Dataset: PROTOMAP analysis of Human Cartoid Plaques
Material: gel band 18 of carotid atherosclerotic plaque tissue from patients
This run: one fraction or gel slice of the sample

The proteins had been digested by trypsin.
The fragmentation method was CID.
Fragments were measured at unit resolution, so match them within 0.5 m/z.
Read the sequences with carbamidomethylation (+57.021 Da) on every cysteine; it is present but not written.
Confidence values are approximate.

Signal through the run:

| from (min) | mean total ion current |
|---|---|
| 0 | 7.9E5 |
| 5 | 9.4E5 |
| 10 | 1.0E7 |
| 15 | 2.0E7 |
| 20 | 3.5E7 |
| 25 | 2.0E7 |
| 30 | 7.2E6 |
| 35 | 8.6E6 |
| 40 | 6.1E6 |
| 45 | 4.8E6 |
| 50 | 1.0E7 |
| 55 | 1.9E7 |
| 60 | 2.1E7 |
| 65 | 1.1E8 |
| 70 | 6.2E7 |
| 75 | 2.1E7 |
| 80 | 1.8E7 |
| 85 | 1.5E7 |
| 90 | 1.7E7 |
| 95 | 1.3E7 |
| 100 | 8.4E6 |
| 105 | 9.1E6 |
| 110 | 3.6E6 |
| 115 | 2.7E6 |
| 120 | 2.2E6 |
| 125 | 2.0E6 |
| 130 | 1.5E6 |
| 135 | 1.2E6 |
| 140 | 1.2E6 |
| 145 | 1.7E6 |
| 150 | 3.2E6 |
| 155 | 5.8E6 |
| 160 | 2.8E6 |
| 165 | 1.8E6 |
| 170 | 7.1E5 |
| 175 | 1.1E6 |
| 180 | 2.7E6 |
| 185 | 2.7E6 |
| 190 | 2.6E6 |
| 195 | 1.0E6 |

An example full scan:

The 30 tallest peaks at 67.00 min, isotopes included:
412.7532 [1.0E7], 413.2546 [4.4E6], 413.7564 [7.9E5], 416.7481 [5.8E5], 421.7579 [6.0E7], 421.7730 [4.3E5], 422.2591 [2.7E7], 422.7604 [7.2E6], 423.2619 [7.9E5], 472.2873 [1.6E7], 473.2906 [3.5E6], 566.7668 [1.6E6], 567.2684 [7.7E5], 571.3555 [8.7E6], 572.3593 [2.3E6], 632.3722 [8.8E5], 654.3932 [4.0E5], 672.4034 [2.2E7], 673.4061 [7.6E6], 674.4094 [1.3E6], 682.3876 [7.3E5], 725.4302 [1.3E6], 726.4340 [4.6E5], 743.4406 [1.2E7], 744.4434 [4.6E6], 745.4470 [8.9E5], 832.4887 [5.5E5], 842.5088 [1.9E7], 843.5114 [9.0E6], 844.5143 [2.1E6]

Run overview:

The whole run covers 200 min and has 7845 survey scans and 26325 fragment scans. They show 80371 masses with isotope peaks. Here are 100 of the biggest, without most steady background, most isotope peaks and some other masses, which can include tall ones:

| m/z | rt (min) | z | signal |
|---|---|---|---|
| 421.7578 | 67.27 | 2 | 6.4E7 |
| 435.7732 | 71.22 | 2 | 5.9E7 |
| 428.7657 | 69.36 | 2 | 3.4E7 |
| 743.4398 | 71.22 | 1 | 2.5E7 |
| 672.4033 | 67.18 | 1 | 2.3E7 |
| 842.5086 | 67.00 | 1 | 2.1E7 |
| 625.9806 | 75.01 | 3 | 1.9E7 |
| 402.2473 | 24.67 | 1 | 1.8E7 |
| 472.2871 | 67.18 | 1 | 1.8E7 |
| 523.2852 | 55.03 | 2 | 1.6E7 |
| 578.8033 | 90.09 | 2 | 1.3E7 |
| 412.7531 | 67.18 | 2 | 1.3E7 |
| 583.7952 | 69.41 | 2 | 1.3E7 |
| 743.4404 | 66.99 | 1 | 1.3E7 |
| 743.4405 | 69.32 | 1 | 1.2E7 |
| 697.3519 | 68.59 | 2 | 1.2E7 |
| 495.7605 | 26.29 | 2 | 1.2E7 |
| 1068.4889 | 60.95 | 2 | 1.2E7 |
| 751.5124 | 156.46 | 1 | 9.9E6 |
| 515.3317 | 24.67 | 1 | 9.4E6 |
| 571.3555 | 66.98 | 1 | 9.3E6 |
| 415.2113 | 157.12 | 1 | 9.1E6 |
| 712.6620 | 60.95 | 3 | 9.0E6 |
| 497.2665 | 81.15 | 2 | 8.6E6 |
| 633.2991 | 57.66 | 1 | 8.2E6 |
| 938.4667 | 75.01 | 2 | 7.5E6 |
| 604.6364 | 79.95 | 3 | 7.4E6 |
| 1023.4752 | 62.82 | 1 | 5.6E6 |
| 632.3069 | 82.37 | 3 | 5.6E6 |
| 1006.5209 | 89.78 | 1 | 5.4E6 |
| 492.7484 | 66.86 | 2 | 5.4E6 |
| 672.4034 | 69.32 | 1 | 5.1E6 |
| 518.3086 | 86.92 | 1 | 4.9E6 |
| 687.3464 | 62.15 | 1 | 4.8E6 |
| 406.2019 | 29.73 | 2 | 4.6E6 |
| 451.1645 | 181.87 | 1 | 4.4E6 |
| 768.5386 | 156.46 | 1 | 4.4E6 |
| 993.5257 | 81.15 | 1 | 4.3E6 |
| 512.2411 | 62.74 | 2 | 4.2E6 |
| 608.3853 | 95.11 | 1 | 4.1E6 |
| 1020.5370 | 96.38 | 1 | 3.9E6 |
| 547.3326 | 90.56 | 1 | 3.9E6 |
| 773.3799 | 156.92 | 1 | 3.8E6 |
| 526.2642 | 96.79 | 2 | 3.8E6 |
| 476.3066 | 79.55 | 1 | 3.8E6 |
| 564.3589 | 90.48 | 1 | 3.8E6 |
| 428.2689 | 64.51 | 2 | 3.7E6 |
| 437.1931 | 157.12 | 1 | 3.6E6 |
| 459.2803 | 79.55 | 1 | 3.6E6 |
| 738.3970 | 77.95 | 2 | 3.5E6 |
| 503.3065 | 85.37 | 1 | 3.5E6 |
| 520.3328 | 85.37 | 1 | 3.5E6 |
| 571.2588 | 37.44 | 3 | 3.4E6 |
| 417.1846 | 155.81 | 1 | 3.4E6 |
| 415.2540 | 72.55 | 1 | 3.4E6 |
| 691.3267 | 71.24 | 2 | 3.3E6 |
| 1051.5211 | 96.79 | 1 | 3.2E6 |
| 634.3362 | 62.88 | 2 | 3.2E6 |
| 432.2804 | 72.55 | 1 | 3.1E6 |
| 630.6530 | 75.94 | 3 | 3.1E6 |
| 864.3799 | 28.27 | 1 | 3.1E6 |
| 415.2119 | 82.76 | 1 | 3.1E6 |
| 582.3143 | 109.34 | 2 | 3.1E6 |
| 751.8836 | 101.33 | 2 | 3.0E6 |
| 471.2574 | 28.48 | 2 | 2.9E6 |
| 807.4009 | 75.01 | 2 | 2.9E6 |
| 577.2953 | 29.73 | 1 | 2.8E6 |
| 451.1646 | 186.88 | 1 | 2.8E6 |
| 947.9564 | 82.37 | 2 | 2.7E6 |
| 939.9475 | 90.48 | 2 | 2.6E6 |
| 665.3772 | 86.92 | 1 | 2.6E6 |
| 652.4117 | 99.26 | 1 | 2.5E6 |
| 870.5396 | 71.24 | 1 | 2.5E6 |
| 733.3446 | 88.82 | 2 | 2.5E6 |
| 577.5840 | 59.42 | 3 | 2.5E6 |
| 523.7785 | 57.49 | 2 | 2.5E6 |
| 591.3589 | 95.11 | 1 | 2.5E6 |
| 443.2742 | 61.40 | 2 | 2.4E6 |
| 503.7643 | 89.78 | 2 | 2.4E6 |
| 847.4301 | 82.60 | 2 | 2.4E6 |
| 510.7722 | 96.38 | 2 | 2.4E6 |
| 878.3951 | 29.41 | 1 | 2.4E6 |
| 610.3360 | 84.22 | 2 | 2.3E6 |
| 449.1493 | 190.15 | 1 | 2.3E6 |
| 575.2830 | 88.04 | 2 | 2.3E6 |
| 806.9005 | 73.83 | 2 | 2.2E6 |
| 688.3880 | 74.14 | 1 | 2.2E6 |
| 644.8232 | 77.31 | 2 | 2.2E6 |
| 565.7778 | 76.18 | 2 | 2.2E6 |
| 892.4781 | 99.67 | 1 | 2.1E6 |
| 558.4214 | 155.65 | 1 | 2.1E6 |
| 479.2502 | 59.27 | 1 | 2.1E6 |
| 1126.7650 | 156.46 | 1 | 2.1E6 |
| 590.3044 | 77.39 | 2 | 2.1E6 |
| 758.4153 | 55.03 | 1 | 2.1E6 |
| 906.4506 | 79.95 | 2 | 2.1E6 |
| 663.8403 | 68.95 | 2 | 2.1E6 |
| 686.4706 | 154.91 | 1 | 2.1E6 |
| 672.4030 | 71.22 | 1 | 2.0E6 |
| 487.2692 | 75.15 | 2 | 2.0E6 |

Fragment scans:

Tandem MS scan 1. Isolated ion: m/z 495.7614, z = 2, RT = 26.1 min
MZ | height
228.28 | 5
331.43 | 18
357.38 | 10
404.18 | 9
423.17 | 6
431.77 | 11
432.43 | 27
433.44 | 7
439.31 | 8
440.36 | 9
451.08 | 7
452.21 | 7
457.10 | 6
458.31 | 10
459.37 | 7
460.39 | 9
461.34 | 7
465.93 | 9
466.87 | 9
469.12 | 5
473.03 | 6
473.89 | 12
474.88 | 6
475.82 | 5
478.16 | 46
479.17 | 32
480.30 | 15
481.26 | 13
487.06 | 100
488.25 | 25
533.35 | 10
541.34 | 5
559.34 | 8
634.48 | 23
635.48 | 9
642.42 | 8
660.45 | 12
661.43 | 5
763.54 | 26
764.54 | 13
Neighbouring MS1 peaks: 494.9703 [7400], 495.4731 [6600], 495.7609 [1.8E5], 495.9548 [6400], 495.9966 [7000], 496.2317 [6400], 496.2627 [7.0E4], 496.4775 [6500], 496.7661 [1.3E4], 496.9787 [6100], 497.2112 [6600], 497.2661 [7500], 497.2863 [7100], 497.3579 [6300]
Sequence: AGVETTTPSK
Assignment confidence: very strong
From: Immunoglobulin lambda constant 2 (IGLC2, P0DOY2) (or a close relative)
Labelled peaks:
487.06: p-H2O++
432.43: y4+
763.54: y7+
634.48: y6+
331.43: y3+
764.54: y7+ 13C
660.45: b7+
431.77: y8++
533.35: y5+
458.31: b5+
357.38: b4+
440.36: b5-H2O+
460.39: y9++
635.48: y6+ 13C
559.34: b6+
642.42: b7-H2O+
433.44: y4+ 13C
541.34: b6-H2O+
228.28: b3+
661.43: b7+ 13C

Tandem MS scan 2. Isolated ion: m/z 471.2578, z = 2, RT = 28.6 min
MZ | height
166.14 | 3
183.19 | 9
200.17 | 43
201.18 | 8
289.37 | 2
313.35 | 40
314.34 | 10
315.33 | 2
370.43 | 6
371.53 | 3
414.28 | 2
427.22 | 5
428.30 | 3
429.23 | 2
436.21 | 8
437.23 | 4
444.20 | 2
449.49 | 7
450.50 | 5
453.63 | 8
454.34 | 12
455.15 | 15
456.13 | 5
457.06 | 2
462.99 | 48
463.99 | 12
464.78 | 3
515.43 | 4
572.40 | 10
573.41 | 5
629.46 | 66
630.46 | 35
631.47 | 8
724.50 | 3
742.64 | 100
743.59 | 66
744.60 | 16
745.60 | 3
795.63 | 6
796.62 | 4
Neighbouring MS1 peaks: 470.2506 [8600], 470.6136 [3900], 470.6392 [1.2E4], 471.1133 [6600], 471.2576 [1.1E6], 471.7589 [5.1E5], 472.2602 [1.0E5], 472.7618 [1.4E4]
Sequence: AQLGGPEAAK
Assignment confidence: very strong
From: Heat shock protein beta-1 (HSPB1, P04792)
Labelled peaks:
742.64: y8+
629.46: y7+
200.17: b2+
313.35: b3+
630.46: y7+ 13C
572.40: y6+
183.19: b2-NH3+
436.21: y9++
795.63: b9+
370.43: b4+
427.22: b5+
573.41: y6+ 13C
515.43: y5+
796.62: b9+ 13C
289.37: y3+

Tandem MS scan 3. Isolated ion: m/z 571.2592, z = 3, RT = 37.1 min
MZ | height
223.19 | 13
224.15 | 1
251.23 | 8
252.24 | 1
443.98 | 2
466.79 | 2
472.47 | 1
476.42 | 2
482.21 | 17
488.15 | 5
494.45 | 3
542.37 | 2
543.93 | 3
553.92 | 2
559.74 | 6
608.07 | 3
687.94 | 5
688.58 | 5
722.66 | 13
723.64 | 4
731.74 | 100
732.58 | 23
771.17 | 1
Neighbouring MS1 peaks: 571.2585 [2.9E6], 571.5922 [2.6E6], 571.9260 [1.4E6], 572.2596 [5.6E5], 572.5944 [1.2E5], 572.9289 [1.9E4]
Sequence: SYSCQVTHEGSTVEK
Assignment confidence: very strong
From: Immunoglobulin lambda-1 light chain (P0DOX8) (or a close relative)
Labelled peaks:
731.74: y13++
482.21: b8++
722.66: y13-H2O++ or y13-NH3++
223.19: a2+
251.23: b2+
687.94: y12++
488.15: y13+++
494.45: y9++
543.93: y10++
476.42: y4+

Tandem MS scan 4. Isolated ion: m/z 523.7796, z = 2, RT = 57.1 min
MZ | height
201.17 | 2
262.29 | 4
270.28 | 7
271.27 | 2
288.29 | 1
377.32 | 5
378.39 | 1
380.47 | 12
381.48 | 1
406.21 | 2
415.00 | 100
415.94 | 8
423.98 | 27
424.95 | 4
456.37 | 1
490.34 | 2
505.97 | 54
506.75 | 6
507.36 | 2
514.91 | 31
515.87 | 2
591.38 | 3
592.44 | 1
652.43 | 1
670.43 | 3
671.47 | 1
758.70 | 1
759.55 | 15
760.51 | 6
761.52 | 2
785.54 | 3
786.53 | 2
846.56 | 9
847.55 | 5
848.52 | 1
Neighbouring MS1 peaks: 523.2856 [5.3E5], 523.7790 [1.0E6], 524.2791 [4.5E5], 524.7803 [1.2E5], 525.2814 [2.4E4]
Sequence: LSSPATLN(deam)SR
Assignment confidence: very strong
From: Trypsin (P00761, Sus scrofa), a common contaminant
Labelled peaks:
415.00: y8-H2O++
514.91: p-H2O++
423.98: y8++
759.55: y7+
380.47: y7++
846.56: y8+
270.28: b3-H2O+
760.51: y7+ 13C
377.32: y3+
847.55: y8+ 13C
262.29: y2+
591.38: y5+
785.54: b8+
670.43: b7+
490.34: y4+
786.53: b8+ 13C
288.29: b3+
671.47: b7+ 13C
378.39: y3+ 13C
592.44: y5+ 13C
456.37: b5+

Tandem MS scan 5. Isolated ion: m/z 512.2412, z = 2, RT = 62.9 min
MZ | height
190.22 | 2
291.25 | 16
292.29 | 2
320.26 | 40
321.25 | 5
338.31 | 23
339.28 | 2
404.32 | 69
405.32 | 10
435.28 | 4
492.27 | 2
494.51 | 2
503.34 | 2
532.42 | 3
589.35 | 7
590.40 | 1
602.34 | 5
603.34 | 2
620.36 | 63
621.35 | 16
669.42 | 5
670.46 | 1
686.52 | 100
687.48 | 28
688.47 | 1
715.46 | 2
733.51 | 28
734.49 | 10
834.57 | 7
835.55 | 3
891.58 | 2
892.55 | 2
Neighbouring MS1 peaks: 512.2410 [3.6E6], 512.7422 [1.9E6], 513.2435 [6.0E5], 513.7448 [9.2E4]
Sequence: (ac)-M(ox)EGRGPYR
Assignment confidence: strong
From: TNFAIP3-interacting protein 1 (TNIP1, Q15025)
Labelled peaks:
686.52: b6+
320.26: y2-H2O+
687.48: b6+ 13C
338.31: y2+
291.25: a2+
589.35: b5+
834.57: y7+
669.42: b6-NH3+
435.28: y3+
835.55: y7+ 13C
532.42: b4+
190.22: b1+
492.27: y4+
503.34: p-H2O++
670.46: b6-NH3+ 13C
590.40: b5+ 13C

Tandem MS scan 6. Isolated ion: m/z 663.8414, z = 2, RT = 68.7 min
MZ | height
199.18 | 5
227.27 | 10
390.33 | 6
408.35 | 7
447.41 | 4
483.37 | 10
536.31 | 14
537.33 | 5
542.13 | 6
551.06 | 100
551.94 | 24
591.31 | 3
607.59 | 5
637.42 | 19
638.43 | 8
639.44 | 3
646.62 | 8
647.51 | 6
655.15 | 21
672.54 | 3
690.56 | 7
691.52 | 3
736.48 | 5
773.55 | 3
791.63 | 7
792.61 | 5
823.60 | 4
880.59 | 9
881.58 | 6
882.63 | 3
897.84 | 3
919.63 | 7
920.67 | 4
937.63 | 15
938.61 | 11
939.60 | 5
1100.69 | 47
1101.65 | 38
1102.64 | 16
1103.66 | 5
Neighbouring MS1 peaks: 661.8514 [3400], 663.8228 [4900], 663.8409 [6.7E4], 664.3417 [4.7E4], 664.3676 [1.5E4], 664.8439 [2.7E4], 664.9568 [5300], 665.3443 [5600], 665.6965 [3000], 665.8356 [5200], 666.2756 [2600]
Sequence: IIYGGSVTGATCK
Assignment confidence: very strong
From: Triosephosphate isomerase (TPI1, P60174)
Labelled peaks:
551.06: y11++
1100.69: y11+
1101.65: y11+ 13C
655.15: p-H2O++
637.42: y6+
937.63: y10+
536.31: y5+
938.61: y10+ 13C
227.27: b2+
880.59: y9+
638.43: y6+ 13C
408.35: y3+
690.56: b7+
791.63: b8+
881.58: y9+ 13C
199.18: a2+
537.33: y5+ 13C
736.48: y7+
607.59: y12++
823.60: y8+
447.41: b4+
672.54: b7-H2O+
773.55: b8-H2O+
691.52: b7+ 13C

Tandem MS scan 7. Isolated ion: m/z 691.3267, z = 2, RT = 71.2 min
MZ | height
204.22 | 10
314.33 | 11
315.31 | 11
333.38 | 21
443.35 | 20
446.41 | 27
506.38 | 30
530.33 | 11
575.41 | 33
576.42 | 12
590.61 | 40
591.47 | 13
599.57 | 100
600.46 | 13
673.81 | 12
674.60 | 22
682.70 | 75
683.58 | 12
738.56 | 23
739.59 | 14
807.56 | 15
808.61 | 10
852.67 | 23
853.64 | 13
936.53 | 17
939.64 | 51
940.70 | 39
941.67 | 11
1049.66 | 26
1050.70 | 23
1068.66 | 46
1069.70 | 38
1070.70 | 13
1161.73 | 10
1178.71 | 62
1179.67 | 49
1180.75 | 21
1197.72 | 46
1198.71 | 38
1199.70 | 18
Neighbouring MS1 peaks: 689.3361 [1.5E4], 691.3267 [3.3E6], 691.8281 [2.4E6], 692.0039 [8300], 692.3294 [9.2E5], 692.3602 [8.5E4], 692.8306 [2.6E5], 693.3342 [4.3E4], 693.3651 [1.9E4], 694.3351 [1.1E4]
Sequence: ALEESNYELEGK
Assignment confidence: very strong
From: Keratin, type I cytoskeletal 10 (KRT10, P13645) (or a close relative), a common contaminant
Labelled peaks:
599.57: y10++
682.70: p-H2O++
1178.71: b10+
939.64: y8+
1179.67: b10+ 13C
1197.72: y10+
1068.66: y9+
590.61: y10-H2O++
940.70: y8+ 13C
1069.70: y9+ 13C
1198.71: y10+ 13C
575.41: y5+
446.41: y4+
1049.66: b9+
852.67: y7+
738.56: y6+
333.38: y3+
443.35: b4+
936.53: b8+
807.56: b7+
853.64: y7+ 13C
576.42: y5+ 13C
315.31: y3-H2O+
314.33: b3+
530.33: b5+
1161.73: b10-NH3+
204.22: y2+

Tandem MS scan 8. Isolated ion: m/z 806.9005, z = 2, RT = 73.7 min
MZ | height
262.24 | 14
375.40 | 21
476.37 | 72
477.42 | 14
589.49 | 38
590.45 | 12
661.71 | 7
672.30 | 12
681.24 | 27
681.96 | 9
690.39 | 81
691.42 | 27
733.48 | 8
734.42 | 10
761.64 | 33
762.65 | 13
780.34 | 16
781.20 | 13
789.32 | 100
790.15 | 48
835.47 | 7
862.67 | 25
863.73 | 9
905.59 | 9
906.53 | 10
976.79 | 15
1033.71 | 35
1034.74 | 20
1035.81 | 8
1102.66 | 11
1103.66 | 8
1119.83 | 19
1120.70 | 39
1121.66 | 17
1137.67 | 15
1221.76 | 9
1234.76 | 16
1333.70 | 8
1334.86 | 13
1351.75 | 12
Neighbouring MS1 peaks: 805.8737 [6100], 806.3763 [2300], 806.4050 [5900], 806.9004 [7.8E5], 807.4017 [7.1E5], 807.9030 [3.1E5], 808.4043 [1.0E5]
Sequence: FSGSNSGNTATLTISR
Assignment confidence: very strong
From: Immunoglobulin lambda variable 3-9 (IGLV3-9, A0A075B6K5) (or a close relative)
Labelled peaks:
690.39: y6+
476.37: y4+
1120.70: y11+
589.49: y5+
1033.71: y10+
761.64: y7+
691.42: y6+ 13C
862.67: y8+
375.40: y3+
1034.74: y10+ 13C
1121.66: y11+ 13C
1234.76: y12+
976.79: y9+
1137.67: b12+
477.42: y4+ 13C
262.24: y2+
762.65: y7+ 13C
590.45: y5+ 13C
1351.75: b14+
1102.66: y11-H2O+
906.53: b10-NH3+
734.42: b8-NH3+
863.73: y8+ 13C
905.59: b10-H2O+
1333.70: b14-H2O+
661.71: y13++
835.47: b9-NH3+

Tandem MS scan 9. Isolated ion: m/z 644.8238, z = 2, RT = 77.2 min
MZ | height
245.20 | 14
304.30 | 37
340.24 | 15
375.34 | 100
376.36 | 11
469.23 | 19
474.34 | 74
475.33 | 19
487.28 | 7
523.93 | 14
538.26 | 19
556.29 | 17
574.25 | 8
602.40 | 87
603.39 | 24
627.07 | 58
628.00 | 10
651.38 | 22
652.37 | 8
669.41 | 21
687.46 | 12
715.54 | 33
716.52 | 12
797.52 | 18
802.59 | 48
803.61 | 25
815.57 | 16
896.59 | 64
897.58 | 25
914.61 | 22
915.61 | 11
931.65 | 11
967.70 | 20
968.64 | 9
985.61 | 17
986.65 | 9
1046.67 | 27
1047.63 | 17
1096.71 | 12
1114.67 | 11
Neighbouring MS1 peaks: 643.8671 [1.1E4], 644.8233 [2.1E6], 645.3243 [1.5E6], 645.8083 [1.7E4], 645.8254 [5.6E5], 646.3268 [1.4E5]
Sequence: ELDESLQVAER
Assignment confidence: very strong
From: Clusterin (CLU, P10909)
Labelled peaks:
375.34: y3+
602.40: y5+
474.34: y4+
896.59: b8-H2O+
802.59: y7+
304.30: y2+
715.54: y6+
1046.67: y9+
803.61: y7+ 13C
603.39: y5+ 13C
914.61: b8+
669.41: b6-H2O+
967.70: b9-H2O+
469.23: b4-H2O+
475.33: y4+ 13C
797.52: b7-H2O+
556.29: b5-H2O+
985.61: b9+
1047.63: y9+ 13C
815.57: b7+
340.24: b3-H2O+
523.93: y9++
716.52: y6+ 13C
1096.71: b10-H2O+
687.46: b6+
931.65: y8+
376.36: y3+ 13C
1114.67: b10+
915.61: b8+ 13C
986.65: b9+ 13C
968.64: b9-H2O+ 13C
574.25: b5+
487.28: b4+

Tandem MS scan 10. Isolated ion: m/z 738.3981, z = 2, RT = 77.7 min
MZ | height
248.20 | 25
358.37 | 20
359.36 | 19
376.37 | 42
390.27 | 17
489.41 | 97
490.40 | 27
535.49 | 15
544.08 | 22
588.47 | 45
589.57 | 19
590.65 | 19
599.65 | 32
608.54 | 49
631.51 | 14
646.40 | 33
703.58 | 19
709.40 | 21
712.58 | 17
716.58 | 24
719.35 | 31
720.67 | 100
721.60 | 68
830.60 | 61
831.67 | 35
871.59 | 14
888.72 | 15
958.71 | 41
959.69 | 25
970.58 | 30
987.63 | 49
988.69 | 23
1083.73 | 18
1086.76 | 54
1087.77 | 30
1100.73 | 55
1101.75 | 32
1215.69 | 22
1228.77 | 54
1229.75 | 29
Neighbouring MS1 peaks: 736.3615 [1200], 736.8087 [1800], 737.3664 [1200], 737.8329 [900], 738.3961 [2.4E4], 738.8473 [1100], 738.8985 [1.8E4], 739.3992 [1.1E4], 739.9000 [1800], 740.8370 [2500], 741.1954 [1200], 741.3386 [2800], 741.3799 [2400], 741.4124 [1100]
Sequence: FLEQQNQVLQTK
Assignment confidence: very strong
From: Keratin, type II cytoskeletal 1 (KRT1, P04264) (or a close relative), a common contaminant
Labelled peaks:
489.41: y4+
830.60: y7+
1100.73: b9+
1086.76: y9+
1228.77: b10+
987.63: b8+
608.54: y10++
588.47: y5+
376.37: y3+
958.71: y8+
831.67: y7+ 13C
646.40: b5+
1101.75: b9+ 13C
1087.77: y9+ 13C
970.58: b8-NH3+
1229.75: b10+ 13C
959.69: y8+ 13C
248.20: y2+
716.58: y6+
988.69: b8+ 13C
1215.69: y10+
544.08: y9++
358.37: y3-H2O+
589.57: y5+ 13C
1083.73: b9-NH3+
390.27: b3+
871.59: b7-NH3+

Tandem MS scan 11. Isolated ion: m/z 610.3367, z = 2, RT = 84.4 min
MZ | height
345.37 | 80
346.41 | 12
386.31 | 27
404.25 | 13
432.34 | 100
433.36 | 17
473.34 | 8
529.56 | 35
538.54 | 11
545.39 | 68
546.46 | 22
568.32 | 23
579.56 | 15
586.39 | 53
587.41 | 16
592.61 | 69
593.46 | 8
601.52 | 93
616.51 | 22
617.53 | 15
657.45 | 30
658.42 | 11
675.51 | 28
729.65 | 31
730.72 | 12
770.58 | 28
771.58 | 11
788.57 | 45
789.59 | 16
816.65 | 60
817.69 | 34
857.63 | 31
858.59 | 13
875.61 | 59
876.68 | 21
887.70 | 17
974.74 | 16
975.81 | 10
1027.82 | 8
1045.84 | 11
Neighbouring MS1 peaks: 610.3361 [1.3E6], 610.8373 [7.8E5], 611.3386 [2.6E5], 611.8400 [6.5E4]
Sequence: SGTSASLAISGLR
Assignment confidence: very strong
From: Immunoglobulin lambda variable 1-47 (IGLV1-47, P01700)
Labelled peaks:
432.34: y4+
601.52: p-H2O++
345.37: y3+
545.39: y5+
816.65: y8+
875.61: b10+
586.39: b7-H2O+
788.57: b9+
817.69: y8+ 13C
729.65: y7+
657.45: b8-H2O+
675.51: b8+
770.58: b9-H2O+
386.31: b5-H2O+
616.51: y6+
546.46: y5+ 13C
876.68: b10+ 13C
887.70: y9+
433.36: y4+ 13C
789.59: b9+ 13C
974.74: y10+
587.41: b7-H2O+ 13C
404.25: b5+
730.72: y7+ 13C
538.54: y11++
658.42: b8-H2O+ 13C
771.58: b9-H2O+ 13C
1045.84: b12+
975.81: y10+ 13C
473.34: b6-H2O+
1027.82: b12-H2O+

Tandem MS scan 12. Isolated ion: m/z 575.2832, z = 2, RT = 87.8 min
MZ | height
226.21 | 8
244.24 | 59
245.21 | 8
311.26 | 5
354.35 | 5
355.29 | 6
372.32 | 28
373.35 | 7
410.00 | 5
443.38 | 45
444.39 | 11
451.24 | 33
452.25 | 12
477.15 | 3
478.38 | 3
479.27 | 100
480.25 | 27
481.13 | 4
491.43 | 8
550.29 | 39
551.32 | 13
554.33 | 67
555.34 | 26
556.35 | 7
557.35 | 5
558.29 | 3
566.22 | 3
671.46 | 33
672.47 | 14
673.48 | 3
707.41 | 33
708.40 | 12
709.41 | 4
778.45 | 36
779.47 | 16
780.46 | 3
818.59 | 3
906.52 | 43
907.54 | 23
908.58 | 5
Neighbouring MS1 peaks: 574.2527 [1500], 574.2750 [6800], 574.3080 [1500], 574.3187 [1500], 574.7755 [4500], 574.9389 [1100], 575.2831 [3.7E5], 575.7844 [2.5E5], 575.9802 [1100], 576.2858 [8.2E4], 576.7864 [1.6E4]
Sequence: (pyro)-QGYFVEAQPK
Assignment confidence: very strong
From: Serum amyloid P-component (APCS, P02743)
Labelled peaks:
479.27: b4+
244.24: y2+
443.38: y4+
906.52: b8+
778.45: b7+
707.41: b6+
671.46: y6+
451.24: a4+
372.32: y3+
480.25: b4+ 13C
907.54: b8+ 13C
779.47: b7+ 13C
672.47: y6+ 13C
708.40: b6+ 13C
444.39: y4+ 13C
491.43: y8++
226.21: y2-H2O+
373.35: y3+ 13C
355.29: y3-NH3+
410.00: y7++
354.35: y3-H2O+
818.59: y7+

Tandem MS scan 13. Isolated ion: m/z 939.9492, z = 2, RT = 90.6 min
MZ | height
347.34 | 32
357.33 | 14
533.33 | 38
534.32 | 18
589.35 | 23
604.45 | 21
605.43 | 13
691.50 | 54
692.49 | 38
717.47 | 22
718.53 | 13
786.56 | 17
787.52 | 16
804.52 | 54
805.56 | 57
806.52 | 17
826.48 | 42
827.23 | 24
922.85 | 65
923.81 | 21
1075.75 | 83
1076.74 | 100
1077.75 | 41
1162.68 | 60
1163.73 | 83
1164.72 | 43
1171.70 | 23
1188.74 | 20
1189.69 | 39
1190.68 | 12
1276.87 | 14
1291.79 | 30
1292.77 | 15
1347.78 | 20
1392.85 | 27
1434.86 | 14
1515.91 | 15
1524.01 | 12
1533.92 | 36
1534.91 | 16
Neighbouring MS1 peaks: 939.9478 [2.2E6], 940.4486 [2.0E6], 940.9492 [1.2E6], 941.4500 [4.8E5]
Sequence: DIQMTQSPSSLSASVGDR
Assignment confidence: very strong
From: Immunoglobulin kappa variable 1-27 (IGKV1-27, A0A075B6S5) (or a close relative)
Labelled peaks:
1075.75: y11+
1162.68: y12+
691.50: y7+
804.52: y8+ or b7+
533.33: y5+
347.34: y3+
1171.70: b11-NH3+
589.35: b5+
717.47: b6+
604.45: y6+
1188.74: b11+
534.32: y5+ 13C
786.56: y8-H2O+ or b7-H2O+
1515.91: b15-NH3+
357.33: b3+
718.53: b6+ 13C

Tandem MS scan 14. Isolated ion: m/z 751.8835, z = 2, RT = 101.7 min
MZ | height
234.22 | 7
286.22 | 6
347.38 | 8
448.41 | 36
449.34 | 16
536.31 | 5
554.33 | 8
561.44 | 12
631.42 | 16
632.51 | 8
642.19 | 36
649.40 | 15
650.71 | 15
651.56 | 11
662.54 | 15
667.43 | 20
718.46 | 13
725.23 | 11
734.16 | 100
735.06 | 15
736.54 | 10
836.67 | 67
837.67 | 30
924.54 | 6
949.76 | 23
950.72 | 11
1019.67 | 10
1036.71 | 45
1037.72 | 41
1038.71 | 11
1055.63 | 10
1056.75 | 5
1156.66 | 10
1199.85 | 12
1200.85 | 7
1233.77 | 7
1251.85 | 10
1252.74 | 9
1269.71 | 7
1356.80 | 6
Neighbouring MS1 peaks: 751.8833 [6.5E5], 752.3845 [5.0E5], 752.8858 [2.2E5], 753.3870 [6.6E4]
Sequence: DSTYSLSSTLTLSK
Assignment confidence: very strong
From: Immunoglobulin kappa light chain (P0DOX7) (or a close relative)
Labelled peaks:
836.67: y8+
1036.71: y10+
448.41: y4+
642.19: y12-H2O++
837.67: y8+ 13C
949.76: y9+
667.43: b6+
649.40: b6-H2O+
662.54: y6+
1199.85: y11+
561.44: y5+
950.72: y9+ 13C
1019.67: y10-NH3+
736.54: b7-H2O+
1055.63: b10+
1251.85: b12-H2O+
1156.66: b11+
1252.74: b12-H2O+ 13C
347.38: y3+
554.33: b5+
234.22: y2+
1269.71: b12+
1200.85: y11+ 13C
1356.80: b13+
924.54: b9-H2O+
286.22: b3-H2O+
536.31: b5-H2O+
1056.75: b10+ 13C

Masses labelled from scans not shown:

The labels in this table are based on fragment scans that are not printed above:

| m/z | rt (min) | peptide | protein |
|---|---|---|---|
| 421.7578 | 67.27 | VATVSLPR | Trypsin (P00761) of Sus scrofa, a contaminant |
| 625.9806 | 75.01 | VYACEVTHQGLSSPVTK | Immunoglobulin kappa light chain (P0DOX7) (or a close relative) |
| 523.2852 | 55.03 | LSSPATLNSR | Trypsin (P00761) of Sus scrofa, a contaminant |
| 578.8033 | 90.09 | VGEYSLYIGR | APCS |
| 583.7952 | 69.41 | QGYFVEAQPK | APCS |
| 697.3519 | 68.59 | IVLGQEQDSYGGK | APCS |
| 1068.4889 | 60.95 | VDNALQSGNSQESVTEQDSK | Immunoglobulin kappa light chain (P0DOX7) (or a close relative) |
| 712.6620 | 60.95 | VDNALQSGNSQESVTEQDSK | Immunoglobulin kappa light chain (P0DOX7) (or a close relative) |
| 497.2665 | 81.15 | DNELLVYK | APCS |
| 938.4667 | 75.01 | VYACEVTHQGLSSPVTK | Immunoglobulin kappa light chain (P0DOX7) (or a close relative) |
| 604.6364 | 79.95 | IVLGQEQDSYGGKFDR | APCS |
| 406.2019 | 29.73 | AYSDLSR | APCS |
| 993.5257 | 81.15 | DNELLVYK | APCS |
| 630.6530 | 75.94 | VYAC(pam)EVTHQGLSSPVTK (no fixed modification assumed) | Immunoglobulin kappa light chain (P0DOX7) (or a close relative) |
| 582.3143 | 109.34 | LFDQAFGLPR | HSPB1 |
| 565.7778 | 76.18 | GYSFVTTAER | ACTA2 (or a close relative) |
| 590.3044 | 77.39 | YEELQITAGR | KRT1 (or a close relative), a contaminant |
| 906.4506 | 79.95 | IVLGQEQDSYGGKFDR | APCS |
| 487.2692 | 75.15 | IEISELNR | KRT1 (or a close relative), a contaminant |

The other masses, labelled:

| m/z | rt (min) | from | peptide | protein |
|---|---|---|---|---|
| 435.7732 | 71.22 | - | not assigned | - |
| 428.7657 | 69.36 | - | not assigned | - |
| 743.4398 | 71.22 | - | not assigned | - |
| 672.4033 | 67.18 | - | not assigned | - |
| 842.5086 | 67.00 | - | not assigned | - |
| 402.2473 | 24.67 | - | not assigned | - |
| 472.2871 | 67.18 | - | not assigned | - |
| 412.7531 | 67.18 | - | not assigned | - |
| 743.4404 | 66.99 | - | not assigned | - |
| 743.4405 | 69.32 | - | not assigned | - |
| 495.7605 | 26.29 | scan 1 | AGVETTTPSK | IGLC2 (or a close relative) |
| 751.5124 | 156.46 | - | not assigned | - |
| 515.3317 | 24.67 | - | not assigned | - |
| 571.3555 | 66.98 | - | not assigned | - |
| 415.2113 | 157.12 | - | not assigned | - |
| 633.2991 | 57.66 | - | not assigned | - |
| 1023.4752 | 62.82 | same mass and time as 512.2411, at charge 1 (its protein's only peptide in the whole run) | (ac)-M(ox)EGRGPYR | TNIP1 (rests on one peptide) |
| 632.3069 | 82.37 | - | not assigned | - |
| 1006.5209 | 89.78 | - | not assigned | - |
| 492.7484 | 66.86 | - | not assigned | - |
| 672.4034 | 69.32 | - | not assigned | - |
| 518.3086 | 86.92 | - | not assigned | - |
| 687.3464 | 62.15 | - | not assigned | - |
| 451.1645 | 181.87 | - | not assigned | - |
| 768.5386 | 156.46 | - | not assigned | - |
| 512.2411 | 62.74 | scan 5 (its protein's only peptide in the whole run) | (ac)-M(ox)EGRGPYR | TNIP1 (rests on one peptide) |
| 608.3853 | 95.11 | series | probably a PEG-type polymer or detergent, in a series 44.026 Da apart in neutral mass | - |
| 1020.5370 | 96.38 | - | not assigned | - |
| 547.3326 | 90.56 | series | probably a PEG-type polymer or detergent, in a series 44.026 Da apart in neutral mass | - |
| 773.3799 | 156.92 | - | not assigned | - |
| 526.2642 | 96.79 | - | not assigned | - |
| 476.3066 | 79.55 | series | probably a PEG-type polymer or detergent, in a series 44.026 Da apart in neutral mass | - |
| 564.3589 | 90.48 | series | probably a PEG-type polymer or detergent, in a series 44.026 Da apart in neutral mass | - |
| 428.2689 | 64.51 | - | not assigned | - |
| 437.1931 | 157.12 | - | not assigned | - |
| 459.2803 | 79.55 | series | probably a PEG-type polymer or detergent, in a series 44.026 Da apart in neutral mass | - |
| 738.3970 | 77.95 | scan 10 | FLEQQNQVLQTK | KRT1 (or a close relative), a contaminant |
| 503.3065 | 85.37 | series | probably a PEG-type polymer or detergent, in a series 44.026 Da apart in neutral mass | - |
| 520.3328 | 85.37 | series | probably a PEG-type polymer or detergent, in a series 44.026 Da apart in neutral mass | - |
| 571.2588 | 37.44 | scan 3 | SYSCQVTHEGSTVEK | Immunoglobulin lambda-1 light chain (P0DOX8) (or a close relative) |
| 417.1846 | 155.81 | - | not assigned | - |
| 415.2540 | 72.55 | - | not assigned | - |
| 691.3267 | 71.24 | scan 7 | ALEESNYELEGK | KRT10 (or a close relative), a contaminant |
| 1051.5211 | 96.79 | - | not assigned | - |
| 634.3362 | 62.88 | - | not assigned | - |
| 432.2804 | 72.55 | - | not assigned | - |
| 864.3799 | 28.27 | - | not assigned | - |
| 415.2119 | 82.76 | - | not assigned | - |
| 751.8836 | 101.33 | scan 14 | DSTYSLSSTLTLSK | Immunoglobulin kappa light chain (P0DOX7) (or a close relative) |
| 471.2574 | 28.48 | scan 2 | AQLGGPEAAK | HSPB1 |
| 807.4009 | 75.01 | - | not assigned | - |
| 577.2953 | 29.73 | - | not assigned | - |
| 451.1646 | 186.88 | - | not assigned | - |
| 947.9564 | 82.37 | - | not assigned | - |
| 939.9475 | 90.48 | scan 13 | DIQMTQSPSSLSASVGDR | IGKV1-27 (or a close relative) |
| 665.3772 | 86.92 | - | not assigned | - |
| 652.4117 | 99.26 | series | probably a PEG-type polymer or detergent, in a series 44.026 Da apart in neutral mass | - |
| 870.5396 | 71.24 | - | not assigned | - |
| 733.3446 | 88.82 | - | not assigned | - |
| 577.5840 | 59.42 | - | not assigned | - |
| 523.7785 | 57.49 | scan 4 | LSSPATLN(deam)SR | Trypsin (P00761) of Sus scrofa, a contaminant |
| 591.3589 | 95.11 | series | probably a PEG-type polymer or detergent, in a series 44.026 Da apart in neutral mass | - |
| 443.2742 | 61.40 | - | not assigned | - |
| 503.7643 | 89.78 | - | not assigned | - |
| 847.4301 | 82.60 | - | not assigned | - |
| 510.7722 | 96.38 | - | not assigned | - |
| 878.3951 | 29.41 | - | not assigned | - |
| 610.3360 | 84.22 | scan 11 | SGTSASLAISGLR | IGLV1-47 |
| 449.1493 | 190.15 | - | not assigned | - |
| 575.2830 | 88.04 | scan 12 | (pyro)-QGYFVEAQPK | APCS |
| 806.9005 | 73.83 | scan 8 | FSGSNSGNTATLTISR | IGLV3-9 (or a close relative) |
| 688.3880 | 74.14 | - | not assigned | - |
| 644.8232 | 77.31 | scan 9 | ELDESLQVAER | CLU |
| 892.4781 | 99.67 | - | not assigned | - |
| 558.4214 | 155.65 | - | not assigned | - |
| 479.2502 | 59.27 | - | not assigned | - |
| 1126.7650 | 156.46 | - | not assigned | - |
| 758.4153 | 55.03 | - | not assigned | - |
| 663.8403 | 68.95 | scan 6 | IIYGGSVTGATCK | TPI1 |
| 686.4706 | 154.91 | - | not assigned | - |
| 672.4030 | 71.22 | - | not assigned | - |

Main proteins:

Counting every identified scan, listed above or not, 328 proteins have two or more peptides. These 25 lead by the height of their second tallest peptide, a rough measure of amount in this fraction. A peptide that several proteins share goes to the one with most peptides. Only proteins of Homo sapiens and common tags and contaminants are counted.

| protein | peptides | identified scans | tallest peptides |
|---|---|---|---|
| Trypsin (P00761, Sus scrofa), a common contaminant | 25 | 153 | 6.4E7 1.6E7 5.7E5 |
| Serum amyloid P-component (APCS, P02743) | 18 | 101 | 1.3E7 1.3E7 1.2E7 |
| Immunoglobulin kappa light chain (P0DOX7) (or a close relative) | 34 | 456 | 1.9E7 1.2E7 3.0E6 |
| Heat shock protein beta-1 (HSPB1, P04792) | 19 | 101 | 3.1E6 2.9E6 1.6E6 |
| Keratin, type II cytoskeletal 1 (KRT1, P04264), a common contaminant | 43 | 328 | 3.5E6 2.1E6 2.0E6 |
| Actin, cytoplasmic 1 (ACTB, P60709) | 22 | 93 | 2.0E6 1.9E6 1.7E6 |
| Clusterin (CLU, P10909) | 18 | 52 | 2.2E6 1.6E6 6.8E5 |
| Actin, aortic smooth muscle (ACTA2, P62736) (or a close relative) | 6 | 25 | 2.2E6 1.6E6 8.3E5 |
| Keratin, type I cytoskeletal 10 (KRT10, P13645), a common contaminant | 36 | 151 | 3.3E6 1.5E6 9.7E5 |
| Immunoglobulin kappa variable 3D-11 (IGKV3D-11, A0A0A0MRZ8) (or a close relative) | 3 | 15 | 1.6E6 1.3E6 3.1E4 |
| Albumin (ALB, P02768) | 36 | 206 | 1.3E6 1.2E6 9.6E5 |
| Immunoglobulin lambda-1 light chain (P0DOX8) (or a close relative) | 9 | 254 | 3.4E6 1.1E6 5.6E5 |
| Triosephosphate isomerase (TPI1, P60174) | 17 | 140 | 2.1E6 8.9E5 8.2E5 |
| Glyceraldehyde-3-phosphate dehydrogenase (GAPDH, P04406) | 8 | 32 | 1.2E6 8.3E5 7.8E5 |
| Apolipoprotein A-I (APOA1, P02647) | 21 | 80 | 1.3E6 8.2E5 5.8E5 |
| Immunoglobulin kappa variable 3-20 (IGKV3-20, P01619) | 8 | 32 | 1.7E6 8.1E5 5.6E5 |
| Immunoglobulin lambda constant 2 (IGLC2, P0DOY2) (or a close relative) | 3 | 77 | 1.2E7 8.0E5 6200 |
| Keratin, type I cytoskeletal 9 (KRT9, P35527), a common contaminant | 26 | 91 | 9.2E5 7.0E5 5.1E5 |
| Extracellular superoxide dismutase [Cu-Zn] (SOD3, P08294) | 8 | 33 | 9.5E5 6.5E5 4.0E5 |
| Metalloproteinase inhibitor 1 (TIMP1, P01033) | 4 | 10 | 7.3E5 5.9E5 3.6E5 |
| Mimecan (OGN, P20774) | 8 | 16 | 6.6E5 5.5E5 3.5E5 |
| Immunoglobulin kappa variable 4-1 (IGKV4-1, P06312) | 5 | 33 | 6.9E5 5.2E5 3.3E5 |
| Fibrinogen alpha chain (FGA, P02671) | 26 | 71 | 8.3E5 4.6E5 4.4E5 |
| Apolipoprotein E (APOE, P02649) | 17 | 64 | 4.4E5 4.4E5 3.2E5 |
| Keratin, type II cytoskeletal 2 epidermal (KRT2, P35908), a common contaminant | 31 | 95 | 4.6E5 4.3E5 4.3E5 |